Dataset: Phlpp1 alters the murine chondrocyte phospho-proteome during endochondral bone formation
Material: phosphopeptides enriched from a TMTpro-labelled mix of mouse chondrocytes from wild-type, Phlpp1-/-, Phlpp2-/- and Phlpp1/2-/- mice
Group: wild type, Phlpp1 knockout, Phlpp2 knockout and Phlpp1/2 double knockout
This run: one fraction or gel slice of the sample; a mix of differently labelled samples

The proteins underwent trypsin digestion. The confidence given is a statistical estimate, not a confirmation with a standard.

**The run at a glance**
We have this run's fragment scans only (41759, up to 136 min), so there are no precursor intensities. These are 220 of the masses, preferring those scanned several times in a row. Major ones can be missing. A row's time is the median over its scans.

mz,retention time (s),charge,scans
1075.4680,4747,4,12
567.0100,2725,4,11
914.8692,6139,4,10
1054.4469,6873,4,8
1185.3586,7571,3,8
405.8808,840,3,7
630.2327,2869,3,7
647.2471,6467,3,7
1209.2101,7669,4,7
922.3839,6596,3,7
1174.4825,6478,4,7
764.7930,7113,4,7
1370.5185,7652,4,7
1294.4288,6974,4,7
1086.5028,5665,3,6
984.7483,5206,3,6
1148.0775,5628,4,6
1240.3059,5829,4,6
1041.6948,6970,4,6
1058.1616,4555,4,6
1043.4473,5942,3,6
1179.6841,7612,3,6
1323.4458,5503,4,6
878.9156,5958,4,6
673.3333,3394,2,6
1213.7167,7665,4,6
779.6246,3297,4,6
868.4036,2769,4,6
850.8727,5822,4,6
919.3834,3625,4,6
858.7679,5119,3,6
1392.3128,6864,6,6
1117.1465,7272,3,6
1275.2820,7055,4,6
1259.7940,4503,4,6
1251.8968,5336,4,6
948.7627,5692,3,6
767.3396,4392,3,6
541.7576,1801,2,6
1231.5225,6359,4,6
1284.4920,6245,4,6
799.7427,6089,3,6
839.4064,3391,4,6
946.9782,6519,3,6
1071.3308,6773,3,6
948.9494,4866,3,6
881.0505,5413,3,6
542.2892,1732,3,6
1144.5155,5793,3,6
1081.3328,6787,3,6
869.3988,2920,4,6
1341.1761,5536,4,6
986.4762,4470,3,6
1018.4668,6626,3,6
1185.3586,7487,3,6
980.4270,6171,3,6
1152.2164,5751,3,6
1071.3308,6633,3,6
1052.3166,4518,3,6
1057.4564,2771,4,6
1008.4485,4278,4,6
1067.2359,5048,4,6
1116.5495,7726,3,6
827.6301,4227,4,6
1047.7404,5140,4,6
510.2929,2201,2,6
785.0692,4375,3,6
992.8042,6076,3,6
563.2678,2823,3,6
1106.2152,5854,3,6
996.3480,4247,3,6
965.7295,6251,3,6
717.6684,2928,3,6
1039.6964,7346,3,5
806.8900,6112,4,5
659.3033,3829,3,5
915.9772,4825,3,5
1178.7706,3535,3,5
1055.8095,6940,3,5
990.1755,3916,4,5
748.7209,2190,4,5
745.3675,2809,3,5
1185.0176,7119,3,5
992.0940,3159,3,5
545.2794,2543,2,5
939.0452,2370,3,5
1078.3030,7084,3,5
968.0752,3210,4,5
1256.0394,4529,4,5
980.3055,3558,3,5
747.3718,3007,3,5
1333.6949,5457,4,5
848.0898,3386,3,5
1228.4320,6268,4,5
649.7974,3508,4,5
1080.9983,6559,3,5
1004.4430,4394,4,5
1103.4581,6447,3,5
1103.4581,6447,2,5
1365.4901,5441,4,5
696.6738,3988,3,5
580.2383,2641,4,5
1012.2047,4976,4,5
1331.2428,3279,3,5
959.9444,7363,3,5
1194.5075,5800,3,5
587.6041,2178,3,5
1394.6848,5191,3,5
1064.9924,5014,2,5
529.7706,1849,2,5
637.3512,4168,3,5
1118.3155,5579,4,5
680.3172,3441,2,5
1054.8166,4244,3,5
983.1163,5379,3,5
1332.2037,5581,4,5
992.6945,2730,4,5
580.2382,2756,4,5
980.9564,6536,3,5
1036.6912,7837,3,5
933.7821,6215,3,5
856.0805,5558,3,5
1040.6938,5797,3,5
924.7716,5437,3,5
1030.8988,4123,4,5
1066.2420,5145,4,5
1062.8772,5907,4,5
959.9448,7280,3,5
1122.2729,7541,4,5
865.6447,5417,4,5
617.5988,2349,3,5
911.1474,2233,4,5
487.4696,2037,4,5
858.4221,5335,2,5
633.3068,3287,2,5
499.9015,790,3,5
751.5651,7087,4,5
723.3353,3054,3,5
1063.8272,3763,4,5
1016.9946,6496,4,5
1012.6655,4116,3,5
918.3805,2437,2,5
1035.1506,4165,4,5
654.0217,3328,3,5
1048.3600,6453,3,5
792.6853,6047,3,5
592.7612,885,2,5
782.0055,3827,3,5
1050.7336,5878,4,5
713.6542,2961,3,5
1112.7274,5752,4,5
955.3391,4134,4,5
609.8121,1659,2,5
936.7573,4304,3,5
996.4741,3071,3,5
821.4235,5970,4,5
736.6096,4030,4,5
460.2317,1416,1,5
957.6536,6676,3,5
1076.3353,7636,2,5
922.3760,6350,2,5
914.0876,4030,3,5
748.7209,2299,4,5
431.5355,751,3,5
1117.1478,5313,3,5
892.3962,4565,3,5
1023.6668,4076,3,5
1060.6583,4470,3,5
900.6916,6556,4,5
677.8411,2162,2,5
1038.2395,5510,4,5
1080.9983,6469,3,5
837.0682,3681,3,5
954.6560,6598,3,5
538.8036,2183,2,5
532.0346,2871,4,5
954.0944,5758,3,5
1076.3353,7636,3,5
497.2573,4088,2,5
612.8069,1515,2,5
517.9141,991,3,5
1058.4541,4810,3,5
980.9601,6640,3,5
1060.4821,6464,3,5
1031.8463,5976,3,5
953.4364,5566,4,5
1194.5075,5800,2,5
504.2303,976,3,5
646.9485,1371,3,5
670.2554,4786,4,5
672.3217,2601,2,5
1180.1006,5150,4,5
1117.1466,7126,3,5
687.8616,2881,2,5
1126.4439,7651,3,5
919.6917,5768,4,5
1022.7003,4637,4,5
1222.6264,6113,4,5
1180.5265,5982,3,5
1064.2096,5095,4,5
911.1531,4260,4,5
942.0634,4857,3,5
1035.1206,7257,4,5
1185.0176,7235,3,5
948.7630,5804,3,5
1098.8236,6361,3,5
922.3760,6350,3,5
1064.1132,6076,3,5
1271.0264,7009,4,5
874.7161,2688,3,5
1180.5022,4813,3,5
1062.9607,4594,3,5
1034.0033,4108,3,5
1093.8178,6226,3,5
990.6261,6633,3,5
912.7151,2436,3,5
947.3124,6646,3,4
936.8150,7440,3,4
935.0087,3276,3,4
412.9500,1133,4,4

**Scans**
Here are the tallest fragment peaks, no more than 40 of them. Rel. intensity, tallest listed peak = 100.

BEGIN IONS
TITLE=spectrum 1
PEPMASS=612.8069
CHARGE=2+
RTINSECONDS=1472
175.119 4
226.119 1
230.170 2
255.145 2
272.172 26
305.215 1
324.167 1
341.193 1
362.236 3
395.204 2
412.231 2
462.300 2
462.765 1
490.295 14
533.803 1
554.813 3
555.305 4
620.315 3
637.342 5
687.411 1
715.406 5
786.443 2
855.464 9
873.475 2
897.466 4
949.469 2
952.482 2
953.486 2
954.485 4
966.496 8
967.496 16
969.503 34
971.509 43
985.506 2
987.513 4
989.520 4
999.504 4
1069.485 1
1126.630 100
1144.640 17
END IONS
Assignment: [TMTpro]-GQPQAS[Phospho]PR
Certainty: 0.99
Other contenders: nothing close
Fragment matches: 175.119 (y1) | 272.172 (y2) | 362.236 (b1) | 490.295 (b2) | 715.406 (b4) | 786.443 (b5) | 255.145 (y2-NH3) | 341.193 (y3-H3PO4) | 412.231 (y4-H3PO4) | 637.342 (y6-H3PO4) | 855.464 (b6-H3PO4) | 462.300 (a2) | 687.411 (a4) | 305.215 (cleaved tag)

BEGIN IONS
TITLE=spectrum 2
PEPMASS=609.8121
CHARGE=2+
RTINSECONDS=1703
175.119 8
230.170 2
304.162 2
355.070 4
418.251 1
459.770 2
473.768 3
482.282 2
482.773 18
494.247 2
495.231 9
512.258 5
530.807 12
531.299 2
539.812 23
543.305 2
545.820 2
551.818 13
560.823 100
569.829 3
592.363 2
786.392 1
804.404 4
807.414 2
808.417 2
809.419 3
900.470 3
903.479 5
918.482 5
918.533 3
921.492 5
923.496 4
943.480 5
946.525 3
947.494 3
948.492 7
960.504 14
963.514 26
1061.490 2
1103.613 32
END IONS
Assignment: [TMTpro]-SSLS[Phospho]RER
Certainty: 0.85
Other contenders: [TMTpro]-S[Phospho]SLSRER [0.05]
The peaks do not settle the modification site.
Fragment matches for the leading candidate: 175.119 (y1) | 304.162 (y2) | 592.363 (b3) | 946.525 (b6-H3PO4) | 473.768 (b6-H3PO4²⁺) | 560.823 (precursor-H3PO4²⁺)

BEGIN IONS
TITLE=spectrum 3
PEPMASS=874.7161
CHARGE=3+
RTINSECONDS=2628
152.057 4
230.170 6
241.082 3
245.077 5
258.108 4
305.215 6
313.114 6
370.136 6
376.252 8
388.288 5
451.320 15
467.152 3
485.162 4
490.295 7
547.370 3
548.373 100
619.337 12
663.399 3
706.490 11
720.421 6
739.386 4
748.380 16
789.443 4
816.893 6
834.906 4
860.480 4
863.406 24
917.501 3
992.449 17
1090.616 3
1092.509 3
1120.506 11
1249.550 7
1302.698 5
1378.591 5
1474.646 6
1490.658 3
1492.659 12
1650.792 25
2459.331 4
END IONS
Assignment: [TMTpro]-ANEEDEQEEGGDGAS[Phospho]GDPK[TMTpro]
Certainty: 0.99
Other contenders: nothing close
Fragment matches: 451.320 (y1) | 548.373 (y2) | 663.399 (y3) | 720.421 (y4) | 376.252 (b1) | 490.295 (b2) | 619.337 (b3) | 748.380 (b4) | 863.406 (b5) | 992.449 (b6) | 1120.506 (b7) | 1249.550 (b8) | 1378.591 (b9) | 789.443 (y5-H3PO4) | 860.480 (y6-H3PO4) | 917.501 (y7-H3PO4) | 1092.509 (a7) | 245.077 (internal ED) | 258.108 (internal EQ) | 305.215 (cleaved tag)

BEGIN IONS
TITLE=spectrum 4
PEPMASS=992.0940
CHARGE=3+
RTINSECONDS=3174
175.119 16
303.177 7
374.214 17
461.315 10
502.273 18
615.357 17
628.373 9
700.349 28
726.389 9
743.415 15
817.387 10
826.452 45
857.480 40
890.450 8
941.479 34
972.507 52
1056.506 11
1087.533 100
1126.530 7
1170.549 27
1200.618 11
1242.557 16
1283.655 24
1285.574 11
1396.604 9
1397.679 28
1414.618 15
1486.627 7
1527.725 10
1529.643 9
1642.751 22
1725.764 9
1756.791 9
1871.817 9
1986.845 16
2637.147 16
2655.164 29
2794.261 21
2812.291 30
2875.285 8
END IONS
Assignment: [TMTpro]-RPSPDDDLT[Phospho]DEDNDDM[Oxidation]QLQAQR
Certainty: 0.99
Other contenders: nothing close
Fragment matches: 175.119 (y1) | 303.177 (y2) | 374.214 (y3) | 502.273 (y4) | 615.357 (y5) | 743.415 (y6) | 890.450 (y7) | 461.315 (b1) | 857.480 (b5) | 972.507 (b6) | 1087.533 (b7) | 1200.618 (b8) | 726.389 (y6-NH3) | 826.452 (y7-CH4SO) | 941.479 (y8-CH4SO) | 1056.506 (y9-CH4SO) | 1170.549 (y10-CH4SO) | 1285.574 (y11-CH4SO) | 1414.618 (y12-CH4SO) | 1529.643 (y13-CH4SO) | 628.373 (b3-NH3) | 1283.655 (b9-H3PO4) | 1527.725 (b11-H3PO4) | 1642.751 (b12-H3PO4) | 1756.791 (b13-H3PO4) | 1871.817 (b14-H3PO4) | 1986.845 (b15-H3PO4)

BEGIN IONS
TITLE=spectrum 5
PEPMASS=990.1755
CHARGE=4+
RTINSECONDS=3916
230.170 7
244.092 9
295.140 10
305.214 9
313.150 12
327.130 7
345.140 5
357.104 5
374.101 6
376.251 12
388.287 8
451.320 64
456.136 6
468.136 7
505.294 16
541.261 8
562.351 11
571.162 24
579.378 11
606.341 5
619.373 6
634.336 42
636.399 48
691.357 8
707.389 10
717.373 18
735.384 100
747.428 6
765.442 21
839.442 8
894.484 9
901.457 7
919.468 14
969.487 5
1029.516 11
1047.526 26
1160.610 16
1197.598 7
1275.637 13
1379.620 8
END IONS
Assignment: [TMTpro]-AEETPSQLDQDTQVQDM[Oxidation]DEGS[Phospho]DDEEEGQK[TMTpro]
Certainty: 0.85
Other contenders: [TMTpro]-AEETPSQLDQDT[Phospho]QVQDM[Oxidation]DEGSDDEEEGQK[TMTpro] [0.10]
The peaks do not settle the modification site.
Fragment matches for the leading candidate: 451.320 (y1) | 579.378 (y2) | 636.399 (y3) | 765.442 (y4) | 894.484 (y5) | 376.251 (b1) | 505.294 (b2) | 634.336 (b3) | 735.384 (b4) | 919.468 (b6) | 1047.526 (b7) | 1160.610 (b8) | 1275.637 (b9) | 562.351 (y2-NH3) | 619.373 (y3-NH3) | 747.428 (y4-H2O) | 1379.620 (y10-H3PO4) | 717.373 (b4-H2O) | 901.457 (b6-H2O) | 1029.516 (b7-H2O) | 606.341 (a3) | 707.389 (a4) | 244.092 (internal DQ) | 295.140 (internal PSQ-H2O) | 313.150 (internal PSQ) | 327.130 (internal QDT-H2O) | 345.140 (internal QDT) | 541.261 (internal PSQLD) | 305.214 (cleaved tag)

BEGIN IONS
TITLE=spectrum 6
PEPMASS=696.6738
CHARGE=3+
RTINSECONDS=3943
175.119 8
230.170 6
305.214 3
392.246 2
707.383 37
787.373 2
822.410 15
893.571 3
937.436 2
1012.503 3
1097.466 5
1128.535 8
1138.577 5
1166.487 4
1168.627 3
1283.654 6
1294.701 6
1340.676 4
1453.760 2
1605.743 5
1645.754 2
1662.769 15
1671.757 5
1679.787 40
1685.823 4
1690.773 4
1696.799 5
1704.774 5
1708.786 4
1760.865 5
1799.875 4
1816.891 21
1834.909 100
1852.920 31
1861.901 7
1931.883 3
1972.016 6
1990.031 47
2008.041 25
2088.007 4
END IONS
Assignment: [TMTpro]-SK[TMTpro]S[Phospho]C[Carbamidomethyl]DDGLNTFR
Certainty: 0.98
Other contenders: nothing close
Fragment matches: 175.119 (y1) | 707.383 (y6) | 822.410 (y7) | 937.436 (y8) | 1097.466 (y9) | 392.246 (b1) | 1166.487 (y10-H3PO4) | 893.571 (b3-H3PO4) | 1168.627 (b5-H3PO4) | 1283.654 (b6-H3PO4) | 1340.676 (b7-H3PO4) | 1453.760 (b8-H3PO4) | 2088.007 (precursor) | 305.214 (cleaved tag)

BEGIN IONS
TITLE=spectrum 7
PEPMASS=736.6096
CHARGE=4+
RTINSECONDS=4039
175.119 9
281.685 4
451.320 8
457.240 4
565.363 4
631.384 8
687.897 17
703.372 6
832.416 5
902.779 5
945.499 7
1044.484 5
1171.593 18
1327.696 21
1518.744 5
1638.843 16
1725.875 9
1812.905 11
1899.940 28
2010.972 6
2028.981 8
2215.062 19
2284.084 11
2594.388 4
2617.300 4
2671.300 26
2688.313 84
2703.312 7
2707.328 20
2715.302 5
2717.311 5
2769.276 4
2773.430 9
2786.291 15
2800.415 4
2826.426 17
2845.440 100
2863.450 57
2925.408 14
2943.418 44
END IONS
Assignment: [TMTpro]-TRS[Phospho]WESSSPVDRPELEAASPTTR
Certainty: 0.60
Other contenders: [TMTpro]-T[Phospho]RSWESSSPVDRPELEAASPTTR [0.35]
The peaks do not settle the modification site.
Fragment matches for the leading candidate: 175.119 (y1) | 703.372 (y7) | 832.416 (y8) | 945.499 (y9) | 1171.593 (y11) | 1327.696 (y12) | 1638.843 (y15) | 1725.875 (y16) | 1812.905 (y17) | 1899.940 (y18) | 2028.981 (y19) | 2215.062 (y20) | 281.685 (b2²⁺) | 1044.484 (b5) | 457.240 (y4-NH3) | 2010.972 (y19-H2O) | 2284.084 (y21-H3PO4) | 631.384 (b3-H3PO4) | 1518.744 (b11-H3PO4) | 2943.418 (precursor)

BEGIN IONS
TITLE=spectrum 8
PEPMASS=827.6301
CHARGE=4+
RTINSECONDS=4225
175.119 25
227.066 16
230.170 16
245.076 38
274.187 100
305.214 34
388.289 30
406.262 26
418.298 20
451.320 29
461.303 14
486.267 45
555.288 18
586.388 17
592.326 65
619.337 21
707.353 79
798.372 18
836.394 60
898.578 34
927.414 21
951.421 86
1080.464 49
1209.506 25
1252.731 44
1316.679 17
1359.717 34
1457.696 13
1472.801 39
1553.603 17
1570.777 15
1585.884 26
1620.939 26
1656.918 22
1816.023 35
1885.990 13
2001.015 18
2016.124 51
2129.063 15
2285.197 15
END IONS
Assignment: [TMTpro]-TGEDEDEEDNDALLK[TMTpro]ENES[Phospho]PDVR
Certainty: 0.99
Other contenders: nothing close
Fragment matches: 175.119 (y1) | 274.187 (y2) | 486.267 (y4) | 1457.696 (y9) | 1570.777 (y10) | 406.262 (b1) | 592.326 (b3) | 707.353 (b4) | 836.394 (b5) | 951.421 (b6) | 1080.464 (b7) | 1209.506 (b8) | 1553.603 (b11) | 555.288 (y5-H3PO4) | 798.372 (y7-H3PO4) | 927.414 (y8-H3PO4) | 1359.717 (y9-H3PO4) | 1472.801 (y10-H3PO4) | 1585.884 (y11-H3PO4) | 1656.918 (y12-H3PO4) | 1885.990 (y14-H3PO4) | 2001.015 (y15-H3PO4) | 227.066 (internal ED-H2O) | 245.076 (internal ED) | 305.214 (cleaved tag)

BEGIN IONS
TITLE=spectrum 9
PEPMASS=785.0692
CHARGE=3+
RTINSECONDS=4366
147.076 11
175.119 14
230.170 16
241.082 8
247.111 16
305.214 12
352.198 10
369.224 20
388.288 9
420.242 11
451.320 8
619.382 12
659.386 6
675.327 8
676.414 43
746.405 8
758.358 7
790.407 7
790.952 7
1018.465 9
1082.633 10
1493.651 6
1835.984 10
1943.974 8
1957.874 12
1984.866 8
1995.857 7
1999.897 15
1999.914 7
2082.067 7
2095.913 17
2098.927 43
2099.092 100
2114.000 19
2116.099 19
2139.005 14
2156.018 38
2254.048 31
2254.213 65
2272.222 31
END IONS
Assignment: [TMTpro]-DAS[Phospho]DVEDEK[TMTpro]PPLPPR
Certainty: 0.99
Other contenders: nothing close
Fragment matches: 175.119 (y1) | 369.224 (y3) | 676.414 (y6) | 619.382 (y8²⁺) | 790.952 (y11²⁺) | 420.242 (b1) | 352.198 (y3-NH3) | 659.386 (y6-NH3) | 1835.984 (y14-H3PO4) | 675.327 (b4-H3PO4) | 1018.465 (b7-H3PO4) | 790.407 (b9-H3PO4²⁺) | 305.214 (cleaved tag)

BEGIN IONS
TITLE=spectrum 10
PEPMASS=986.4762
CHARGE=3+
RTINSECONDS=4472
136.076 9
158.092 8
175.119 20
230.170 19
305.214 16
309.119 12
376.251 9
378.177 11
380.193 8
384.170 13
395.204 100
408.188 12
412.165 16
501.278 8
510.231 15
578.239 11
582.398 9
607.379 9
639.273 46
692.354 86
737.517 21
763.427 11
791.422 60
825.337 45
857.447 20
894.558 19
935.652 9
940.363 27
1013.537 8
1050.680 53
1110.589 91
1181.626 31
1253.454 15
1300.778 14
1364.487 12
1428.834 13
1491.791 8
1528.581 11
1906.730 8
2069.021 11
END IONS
Assignment: [TMTpro]-ASNDVPPGC[Carbamidomethyl]PS[Phospho]PNVAPGVGAVEQTPR
Certainty: 0.90
Other contenders: nothing close
Fragment matches: 175.119 (y1) | 501.278 (y4) | 857.447 (y8) | 1013.537 (y10) | 1110.589 (y11) | 1181.626 (y12) | 1491.791 (y15) | 376.251 (b1) | 692.354 (b4) | 791.422 (b5) | 158.092 (y1-NH3) | 2069.021 (y21-H3PO4) | 763.427 (a5) | 412.165 (internal PPGC[Carbamidomethyl]) | 305.214 (cleaved tag)

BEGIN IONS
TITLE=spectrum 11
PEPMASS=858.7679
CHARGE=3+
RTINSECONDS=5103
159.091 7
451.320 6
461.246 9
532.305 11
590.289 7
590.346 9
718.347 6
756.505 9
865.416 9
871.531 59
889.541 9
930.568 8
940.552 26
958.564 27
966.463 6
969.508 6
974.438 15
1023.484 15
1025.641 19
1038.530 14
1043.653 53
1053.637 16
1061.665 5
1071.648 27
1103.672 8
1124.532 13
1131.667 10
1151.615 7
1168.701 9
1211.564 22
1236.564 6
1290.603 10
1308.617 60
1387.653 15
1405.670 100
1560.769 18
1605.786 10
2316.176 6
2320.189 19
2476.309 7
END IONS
Assignment: [TMTpro]-RLLS[Phospho]DSLPPSTGTFQEAQSR
Certainty: 0.95
Other contenders: nothing close
Fragment matches: 461.246 (y4) | 590.289 (y5) | 718.347 (y6) | 865.416 (y7) | 966.463 (y8) | 1023.484 (y9) | 1124.532 (y10) | 1211.564 (y11) | 1308.617 (y12) | 1405.670 (y13) | 1605.786 (y15) | 969.508 (b5) | 1290.603 (y12-H2O) | 1387.653 (y13-H2O) | 756.505 (b4-H3PO4) | 871.531 (b5-H3PO4) | 958.564 (b6-H3PO4) | 1038.530 (b6-H2O) | 1071.648 (b7-H3PO4) | 1151.615 (b7-H2O) | 1168.701 (b8-H3PO4)

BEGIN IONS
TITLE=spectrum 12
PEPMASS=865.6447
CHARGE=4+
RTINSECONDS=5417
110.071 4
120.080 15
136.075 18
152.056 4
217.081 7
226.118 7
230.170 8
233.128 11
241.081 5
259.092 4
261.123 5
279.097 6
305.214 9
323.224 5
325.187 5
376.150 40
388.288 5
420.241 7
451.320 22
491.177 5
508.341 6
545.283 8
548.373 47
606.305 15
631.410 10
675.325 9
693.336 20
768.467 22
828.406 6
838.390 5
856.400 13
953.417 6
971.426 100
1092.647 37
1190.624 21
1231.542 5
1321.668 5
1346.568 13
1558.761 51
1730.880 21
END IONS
Assignment: [TMTpro]-DGESYDPYDFSEAETQMPQVHT[Phospho]PK[TMTpro]
Certainty: 0.99
Other contenders: nothing close
Fragment matches: 451.320 (y1) | 548.373 (y2) | 1190.624 (y7) | 1321.668 (y8) | 420.241 (b1) | 606.305 (b3) | 693.336 (b4) | 856.400 (b5) | 971.426 (b6) | 1231.542 (b8) | 1346.568 (b9) | 631.410 (y3-H3PO4) | 768.467 (y4-H3PO4) | 1092.647 (y7-H3PO4) | 675.325 (b4-H2O) | 838.390 (b5-H2O) | 953.417 (b6-H2O) | 828.406 (a5) | 217.081 (internal ES) | 226.118 (internal PQ) | 233.128 (internal PY-CO) | 261.123 (internal PY) | 279.097 (internal YD) | 325.187 (internal PQV) | 376.150 (internal YDP) | 491.177 (internal DPYD) | 110.071 (immonium H) | 120.080 (immonium F) | 136.075 (immonium Y) | 305.214 (cleaved tag)

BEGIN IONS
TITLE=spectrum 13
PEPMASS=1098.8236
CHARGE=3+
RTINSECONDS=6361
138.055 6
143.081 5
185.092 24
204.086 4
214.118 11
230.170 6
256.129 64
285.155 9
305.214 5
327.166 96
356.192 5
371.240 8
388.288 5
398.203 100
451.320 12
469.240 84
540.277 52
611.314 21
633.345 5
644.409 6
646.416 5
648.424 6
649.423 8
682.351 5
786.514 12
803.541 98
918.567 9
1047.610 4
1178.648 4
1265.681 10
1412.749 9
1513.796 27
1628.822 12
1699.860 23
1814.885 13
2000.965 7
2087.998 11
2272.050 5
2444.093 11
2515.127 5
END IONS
Assignment: [Acetyl]-AAAAAAAAAAGDS[Phospho]DSWDADTFSMEDPVRK[TMTpro]
Certainty: 0.70
Other contenders: [Acetyl]-AAAAAAAAAAGDSDS[Phospho]WDADTFSMEDPVRK[TMTpro] [0.25]
The peaks do not settle the modification site.
Fragment matches for the leading candidate: 451.320 (y1) | 803.541 (y4) | 918.567 (y5) | 1047.610 (y6) | 1178.648 (y7) | 1265.681 (y8) | 633.345 (y8²⁺) | 1412.749 (y9) | 1513.796 (y10) | 1628.822 (y11) | 1699.860 (y12) | 1814.885 (y13) | 2000.965 (y14) | 2087.998 (y15) | 185.092 (b2) | 256.129 (b3) | 327.166 (b4) | 398.203 (b5) | 469.240 (b6) | 540.277 (b7) | 611.314 (b8) | 682.351 (b9) | 786.514 (y4-NH3) | 2272.050 (y17-H3PO4) | 2444.093 (y19-H3PO4) | 2515.127 (y20-H3PO4) | 143.081 (internal AA) | 214.118 (internal AAA) | 285.155 (internal AAAA) | 305.214 (cleaved tag)

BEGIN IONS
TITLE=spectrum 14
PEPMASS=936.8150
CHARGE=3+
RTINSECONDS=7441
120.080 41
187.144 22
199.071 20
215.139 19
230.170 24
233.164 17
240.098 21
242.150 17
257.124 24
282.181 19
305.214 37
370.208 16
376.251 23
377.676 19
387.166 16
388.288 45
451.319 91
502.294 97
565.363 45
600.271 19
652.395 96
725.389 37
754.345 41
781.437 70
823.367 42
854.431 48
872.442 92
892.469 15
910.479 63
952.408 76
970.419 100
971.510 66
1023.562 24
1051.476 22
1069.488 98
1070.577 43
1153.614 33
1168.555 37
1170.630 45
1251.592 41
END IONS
Assignment: [TMTpro]-AGS[Phospho]PGSEVVTLQQFLEESNK[TMTpro]
Certainty: 0.99
Other contenders: nothing close
Fragment matches: 451.319 (y1) | 565.363 (y2) | 652.395 (y3) | 781.437 (y4) | 910.479 (y5) | 1023.562 (y6) | 1170.630 (y7) | 376.251 (b1) | 600.271 (b3) | 754.345 (b5) | 970.419 (b7) | 1069.488 (b8) | 1168.555 (b9) | 892.469 (y5-H2O) | 1153.614 (y7-NH3) | 502.294 (b3-H3PO4) | 823.367 (b6-H2O) | 872.442 (b7-H3PO4) | 952.408 (b7-H2O) | 971.510 (b8-H3PO4) | 1051.476 (b8-H2O) | 1070.577 (b9-H3PO4) | 1251.592 (b10-H2O) | 187.144 (internal TL-CO) | 215.139 (internal TL) | 242.150 (internal LQ) | 257.124 (internal QQ) | 370.208 (internal LQQ) | 120.080 (immonium F) | 305.214 (cleaved tag)

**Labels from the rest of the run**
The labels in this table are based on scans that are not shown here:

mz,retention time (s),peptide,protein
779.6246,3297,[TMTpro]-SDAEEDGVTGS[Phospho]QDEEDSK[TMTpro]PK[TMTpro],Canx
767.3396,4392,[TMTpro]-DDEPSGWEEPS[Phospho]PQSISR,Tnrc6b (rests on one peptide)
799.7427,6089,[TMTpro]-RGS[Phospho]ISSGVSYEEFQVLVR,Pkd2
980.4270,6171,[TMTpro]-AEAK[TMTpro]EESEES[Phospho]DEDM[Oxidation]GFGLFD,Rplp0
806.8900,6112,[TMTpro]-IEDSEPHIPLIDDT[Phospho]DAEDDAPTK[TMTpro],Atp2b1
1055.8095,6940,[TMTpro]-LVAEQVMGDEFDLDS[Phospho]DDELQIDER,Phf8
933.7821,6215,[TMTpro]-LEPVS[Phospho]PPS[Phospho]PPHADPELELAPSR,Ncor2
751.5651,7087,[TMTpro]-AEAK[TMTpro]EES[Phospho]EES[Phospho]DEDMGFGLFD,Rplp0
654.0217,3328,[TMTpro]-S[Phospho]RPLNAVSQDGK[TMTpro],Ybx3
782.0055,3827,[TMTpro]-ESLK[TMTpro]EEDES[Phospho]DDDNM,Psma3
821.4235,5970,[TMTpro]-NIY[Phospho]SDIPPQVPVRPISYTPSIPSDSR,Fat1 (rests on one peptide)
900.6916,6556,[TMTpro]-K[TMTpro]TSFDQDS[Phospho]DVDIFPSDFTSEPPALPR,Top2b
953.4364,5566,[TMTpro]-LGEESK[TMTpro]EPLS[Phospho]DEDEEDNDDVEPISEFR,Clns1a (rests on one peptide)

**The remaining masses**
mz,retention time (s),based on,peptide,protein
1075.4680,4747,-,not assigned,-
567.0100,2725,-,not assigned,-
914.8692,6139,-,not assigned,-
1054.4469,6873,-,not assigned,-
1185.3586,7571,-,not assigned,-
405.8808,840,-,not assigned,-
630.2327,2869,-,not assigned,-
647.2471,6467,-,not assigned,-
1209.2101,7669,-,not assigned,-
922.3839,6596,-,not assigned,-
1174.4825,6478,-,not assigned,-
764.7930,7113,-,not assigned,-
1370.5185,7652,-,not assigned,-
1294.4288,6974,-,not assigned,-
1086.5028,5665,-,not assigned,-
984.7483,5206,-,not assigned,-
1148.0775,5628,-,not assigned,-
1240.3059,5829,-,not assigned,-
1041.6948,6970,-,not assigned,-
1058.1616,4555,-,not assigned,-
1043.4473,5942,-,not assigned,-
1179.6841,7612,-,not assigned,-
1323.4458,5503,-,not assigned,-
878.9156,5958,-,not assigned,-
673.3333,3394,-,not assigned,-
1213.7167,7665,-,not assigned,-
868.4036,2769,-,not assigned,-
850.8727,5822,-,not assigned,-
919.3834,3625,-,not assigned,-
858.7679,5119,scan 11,[TMTpro]-RLLS[Phospho]DSLPPSTGTFQEAQSR,Tln1
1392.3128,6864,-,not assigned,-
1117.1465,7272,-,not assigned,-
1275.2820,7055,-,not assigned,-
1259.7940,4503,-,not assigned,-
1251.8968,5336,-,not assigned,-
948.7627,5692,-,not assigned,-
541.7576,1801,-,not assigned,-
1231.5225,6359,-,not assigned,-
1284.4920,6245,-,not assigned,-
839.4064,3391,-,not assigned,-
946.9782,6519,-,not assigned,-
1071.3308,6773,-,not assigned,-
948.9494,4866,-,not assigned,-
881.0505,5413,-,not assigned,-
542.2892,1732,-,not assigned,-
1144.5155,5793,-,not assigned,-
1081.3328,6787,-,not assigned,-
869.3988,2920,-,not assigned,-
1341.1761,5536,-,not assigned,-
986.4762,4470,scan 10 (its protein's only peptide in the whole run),[TMTpro]-ASNDVPPGC[Carbamidomethyl]PS[Phospho]PNVAPGVGAVEQTPR,Cdkn1c (rests on one peptide)
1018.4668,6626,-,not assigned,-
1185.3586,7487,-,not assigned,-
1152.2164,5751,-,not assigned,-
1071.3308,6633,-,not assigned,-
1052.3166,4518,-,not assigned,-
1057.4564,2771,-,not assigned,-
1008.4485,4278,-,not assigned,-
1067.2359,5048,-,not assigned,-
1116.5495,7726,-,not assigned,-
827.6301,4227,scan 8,[TMTpro]-TGEDEDEEDNDALLK[TMTpro]ENES[Phospho]PDVR,Thoc1
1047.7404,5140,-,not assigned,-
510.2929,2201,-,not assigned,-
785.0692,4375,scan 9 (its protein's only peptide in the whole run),[TMTpro]-DAS[Phospho]DVEDEK[TMTpro]PPLPPR,Inppl1 (rests on one peptide)
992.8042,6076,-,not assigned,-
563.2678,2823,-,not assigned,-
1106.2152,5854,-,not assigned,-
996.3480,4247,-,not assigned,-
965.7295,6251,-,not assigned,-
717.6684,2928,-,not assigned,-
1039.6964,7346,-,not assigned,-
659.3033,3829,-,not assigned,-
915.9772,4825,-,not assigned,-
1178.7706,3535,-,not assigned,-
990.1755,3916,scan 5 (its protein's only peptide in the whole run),[TMTpro]-AEETPSQLDQDTQVQDM[Oxidation]DEGS[Phospho]DDEEEGQK[TMTpro] (site uncertain),Sf3a1 (rests on one peptide)
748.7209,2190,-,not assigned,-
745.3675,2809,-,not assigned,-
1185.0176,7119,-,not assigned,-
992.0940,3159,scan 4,[TMTpro]-RPSPDDDLT[Phospho]DEDNDDM[Oxidation]QLQAQR,Nedd4
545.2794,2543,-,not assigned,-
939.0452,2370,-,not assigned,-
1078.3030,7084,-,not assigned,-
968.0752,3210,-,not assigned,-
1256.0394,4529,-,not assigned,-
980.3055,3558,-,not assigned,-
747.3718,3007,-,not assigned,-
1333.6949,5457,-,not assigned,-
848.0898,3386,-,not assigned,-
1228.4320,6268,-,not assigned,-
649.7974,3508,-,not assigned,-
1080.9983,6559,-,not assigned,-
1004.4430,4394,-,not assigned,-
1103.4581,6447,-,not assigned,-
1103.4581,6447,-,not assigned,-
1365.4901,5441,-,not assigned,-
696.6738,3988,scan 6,[TMTpro]-SK[TMTpro]S[Phospho]C[Carbamidomethyl]DDGLNTFR,Arhgap23
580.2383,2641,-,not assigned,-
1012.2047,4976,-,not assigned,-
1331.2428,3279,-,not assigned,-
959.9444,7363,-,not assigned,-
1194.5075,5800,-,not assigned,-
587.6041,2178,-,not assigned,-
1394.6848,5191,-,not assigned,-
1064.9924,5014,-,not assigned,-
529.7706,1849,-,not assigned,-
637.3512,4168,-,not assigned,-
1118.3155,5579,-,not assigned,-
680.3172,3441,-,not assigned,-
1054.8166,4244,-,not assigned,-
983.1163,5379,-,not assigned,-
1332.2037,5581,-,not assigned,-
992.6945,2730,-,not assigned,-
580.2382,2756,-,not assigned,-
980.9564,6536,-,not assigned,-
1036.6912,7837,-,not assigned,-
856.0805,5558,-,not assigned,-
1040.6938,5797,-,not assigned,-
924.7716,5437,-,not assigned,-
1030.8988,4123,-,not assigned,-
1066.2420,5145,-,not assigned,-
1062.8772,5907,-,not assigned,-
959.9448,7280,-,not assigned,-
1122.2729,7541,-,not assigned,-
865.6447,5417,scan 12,[TMTpro]-DGESYDPYDFSEAETQMPQVHT[Phospho]PK[TMTpro],Mcm3
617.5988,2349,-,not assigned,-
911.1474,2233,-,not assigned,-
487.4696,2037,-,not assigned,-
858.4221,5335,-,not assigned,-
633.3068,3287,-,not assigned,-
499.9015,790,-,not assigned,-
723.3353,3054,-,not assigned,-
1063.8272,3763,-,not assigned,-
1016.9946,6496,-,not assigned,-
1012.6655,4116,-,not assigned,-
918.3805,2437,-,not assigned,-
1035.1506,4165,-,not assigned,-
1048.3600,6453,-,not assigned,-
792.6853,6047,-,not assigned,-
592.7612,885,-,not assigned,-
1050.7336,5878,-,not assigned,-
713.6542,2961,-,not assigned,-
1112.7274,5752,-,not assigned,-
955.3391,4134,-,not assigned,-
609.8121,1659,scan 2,[TMTpro]-SSLS[Phospho]RER (site uncertain),Eif4g1
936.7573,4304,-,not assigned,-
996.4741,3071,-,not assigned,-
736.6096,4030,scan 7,[TMTpro]-TRS[Phospho]WESSSPVDRPELEAASPTTR (site uncertain),Zc3hc1
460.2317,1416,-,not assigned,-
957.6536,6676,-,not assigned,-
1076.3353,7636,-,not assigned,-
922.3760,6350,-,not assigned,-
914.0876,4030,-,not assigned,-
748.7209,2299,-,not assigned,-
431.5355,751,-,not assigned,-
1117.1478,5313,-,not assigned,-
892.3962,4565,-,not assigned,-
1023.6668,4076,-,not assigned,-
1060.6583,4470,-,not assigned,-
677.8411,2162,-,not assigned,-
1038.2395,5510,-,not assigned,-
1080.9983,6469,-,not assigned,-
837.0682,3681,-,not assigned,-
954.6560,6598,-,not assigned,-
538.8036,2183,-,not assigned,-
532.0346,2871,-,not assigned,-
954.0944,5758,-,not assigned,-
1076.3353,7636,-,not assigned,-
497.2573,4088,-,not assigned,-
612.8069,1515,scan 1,[TMTpro]-GQPQAS[Phospho]PR,Grb10
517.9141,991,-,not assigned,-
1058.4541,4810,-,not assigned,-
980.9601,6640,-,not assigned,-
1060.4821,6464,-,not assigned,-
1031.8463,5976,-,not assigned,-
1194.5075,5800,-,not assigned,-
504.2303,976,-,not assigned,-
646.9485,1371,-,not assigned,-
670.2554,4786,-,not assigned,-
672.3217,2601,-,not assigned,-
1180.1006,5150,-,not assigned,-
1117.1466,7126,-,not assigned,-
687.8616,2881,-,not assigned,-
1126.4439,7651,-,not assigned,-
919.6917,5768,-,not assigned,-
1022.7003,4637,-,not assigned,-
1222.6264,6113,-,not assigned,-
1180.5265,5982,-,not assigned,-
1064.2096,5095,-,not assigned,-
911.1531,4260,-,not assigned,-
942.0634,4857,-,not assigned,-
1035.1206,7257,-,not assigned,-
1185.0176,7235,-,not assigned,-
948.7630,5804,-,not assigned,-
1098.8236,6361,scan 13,[Acetyl]-AAAAAAAAAAGDS[Phospho]DSWDADTFSMEDPVRK[TMTpro] (site uncertain),Eif3j1 (or a close relative)
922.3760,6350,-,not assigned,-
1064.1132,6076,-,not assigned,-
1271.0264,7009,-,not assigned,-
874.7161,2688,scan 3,[TMTpro]-ANEEDEQEEGGDGAS[Phospho]GDPK[TMTpro],Pdap1
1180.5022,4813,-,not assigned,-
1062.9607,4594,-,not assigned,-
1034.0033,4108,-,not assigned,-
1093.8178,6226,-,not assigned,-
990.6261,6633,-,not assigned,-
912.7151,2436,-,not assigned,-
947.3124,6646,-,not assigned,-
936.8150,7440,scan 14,[TMTpro]-AGS[Phospho]PGSEVVTLQQFLEESNK[TMTpro],Ccdc88a
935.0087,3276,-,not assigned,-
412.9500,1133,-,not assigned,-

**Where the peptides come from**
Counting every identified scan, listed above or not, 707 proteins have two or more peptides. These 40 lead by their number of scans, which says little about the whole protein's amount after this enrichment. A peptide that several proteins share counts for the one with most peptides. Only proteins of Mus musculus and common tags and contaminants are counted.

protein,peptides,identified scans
"Nuclear ubiquitous casein and cyclin-dependent kinase substrate 1 (Nucks1, Q80XU3)",7,189
"Large ribosomal subunit protein uL10 (Rplp0, P14869)",3,105
"AHNAK nucleoprotein (Ahnak, E9Q616)",28,88
"Serine/arginine repetitive matrix protein 2 (Srrm2, Q8BTI8)",40,79
"Serine/arginine repetitive matrix protein 1 (Srrm1, Q52KI8)",26,69
"Eukaryotic translation initiation factor 2 subunit 2 (Eif2s2, Q99L45)",4,61
"DNA replication licensing factor MCM2 (Mcm2, P97310)",7,55
"Nucleophosmin (Npm1, Q61937)",12,49
"Transformer-2 protein homolog beta (Tra2b, P62996)",7,49
"Heat shock protein HSP 90-beta (Hsp90ab1, P11499)",10,47
"Large ribosomal subunit protein P2 (Rplp2, P99027)",3,41
"DNA topoisomerase 2-beta (Top2b, Q64511)",7,38
"Prelamin-A/C (Lmna, P48678)",8,37
"Cation-independent mannose-6-phosphate receptor (Igf2r, Q07113)",3,34
"Thyroid hormone receptor-associated protein 3 (Thrap3, Q569Z6)",13,33
"Bcl-2-associated transcription factor 1 (Bclaf1, Q8K019)",12,33
"Plectin (Plec, Q9QXS1)",11,31
"FMR1 autosomal homolog 2 (Fxr2, A0A991EKZ2)",2,30
"Vimentin (Vim, P20152)",11,29
"Pleckstrin homology-like domain family B member 1 (Phldb1, Q6PDH0)",7,29
"Thioredoxin-related transmembrane protein 1 (Tmx1, Q8VBT0)",4,28
"Alpha-2-HS-glycoprotein (AHSG, P12763, Bos taurus), a common contaminant",7,27
"La-related protein 1 (Larp1, Q6ZQ58)",7,26
"Actin, cytoplasmic 2 (Actg1, P63260) (or a close relative)",8,25
"RNA-binding protein 15 (Rbm15, Q0VBL3)",7,25
"Eukaryotic translation initiation factor 4 gamma 1 (Eif4g1, Q6NZJ6)",12,24
"Small ribosomal subunit protein eS6 (Rps6, P62754)",3,24
"LIM domain only 7 (Lmo7, E9PYF4)",7,23
"Synaptopodin (Synpo, E9Q3E2)",11,22
"Apoptotic chromatin condensation inducer in the nucleus (Acin1, Q9JIX8)",8,22
"Transcription factor SOX-5 (Sox5, P35710)",5,22
"Splicing factor 3B subunit 1 (Sf3b1, Q99NB9)",8,21
"Enhancer of mRNA-decapping protein 4 (Edc4, Q3UJB9)",5,21
"Endoplasmic reticulum chaperone BiP (Hspa5, P20029)",5,21
"Proteasome subunit alpha type-3 (Psma3, O70435)",2,21
"Paired amphipathic helix protein Sin3a (Sin3a, Q60520)",2,21
"Heterogeneous nuclear ribonucleoprotein U (Hnrnpu, Q8VEK3)",3,19
"Nascent polypeptide-associated complex subunit alpha, muscle-specific form (Naca, P70670)",2,19
"Microtubule-associated protein 1B (Map1b, P14873)",7,18
"Calnexin (Canx, P35564)",5,18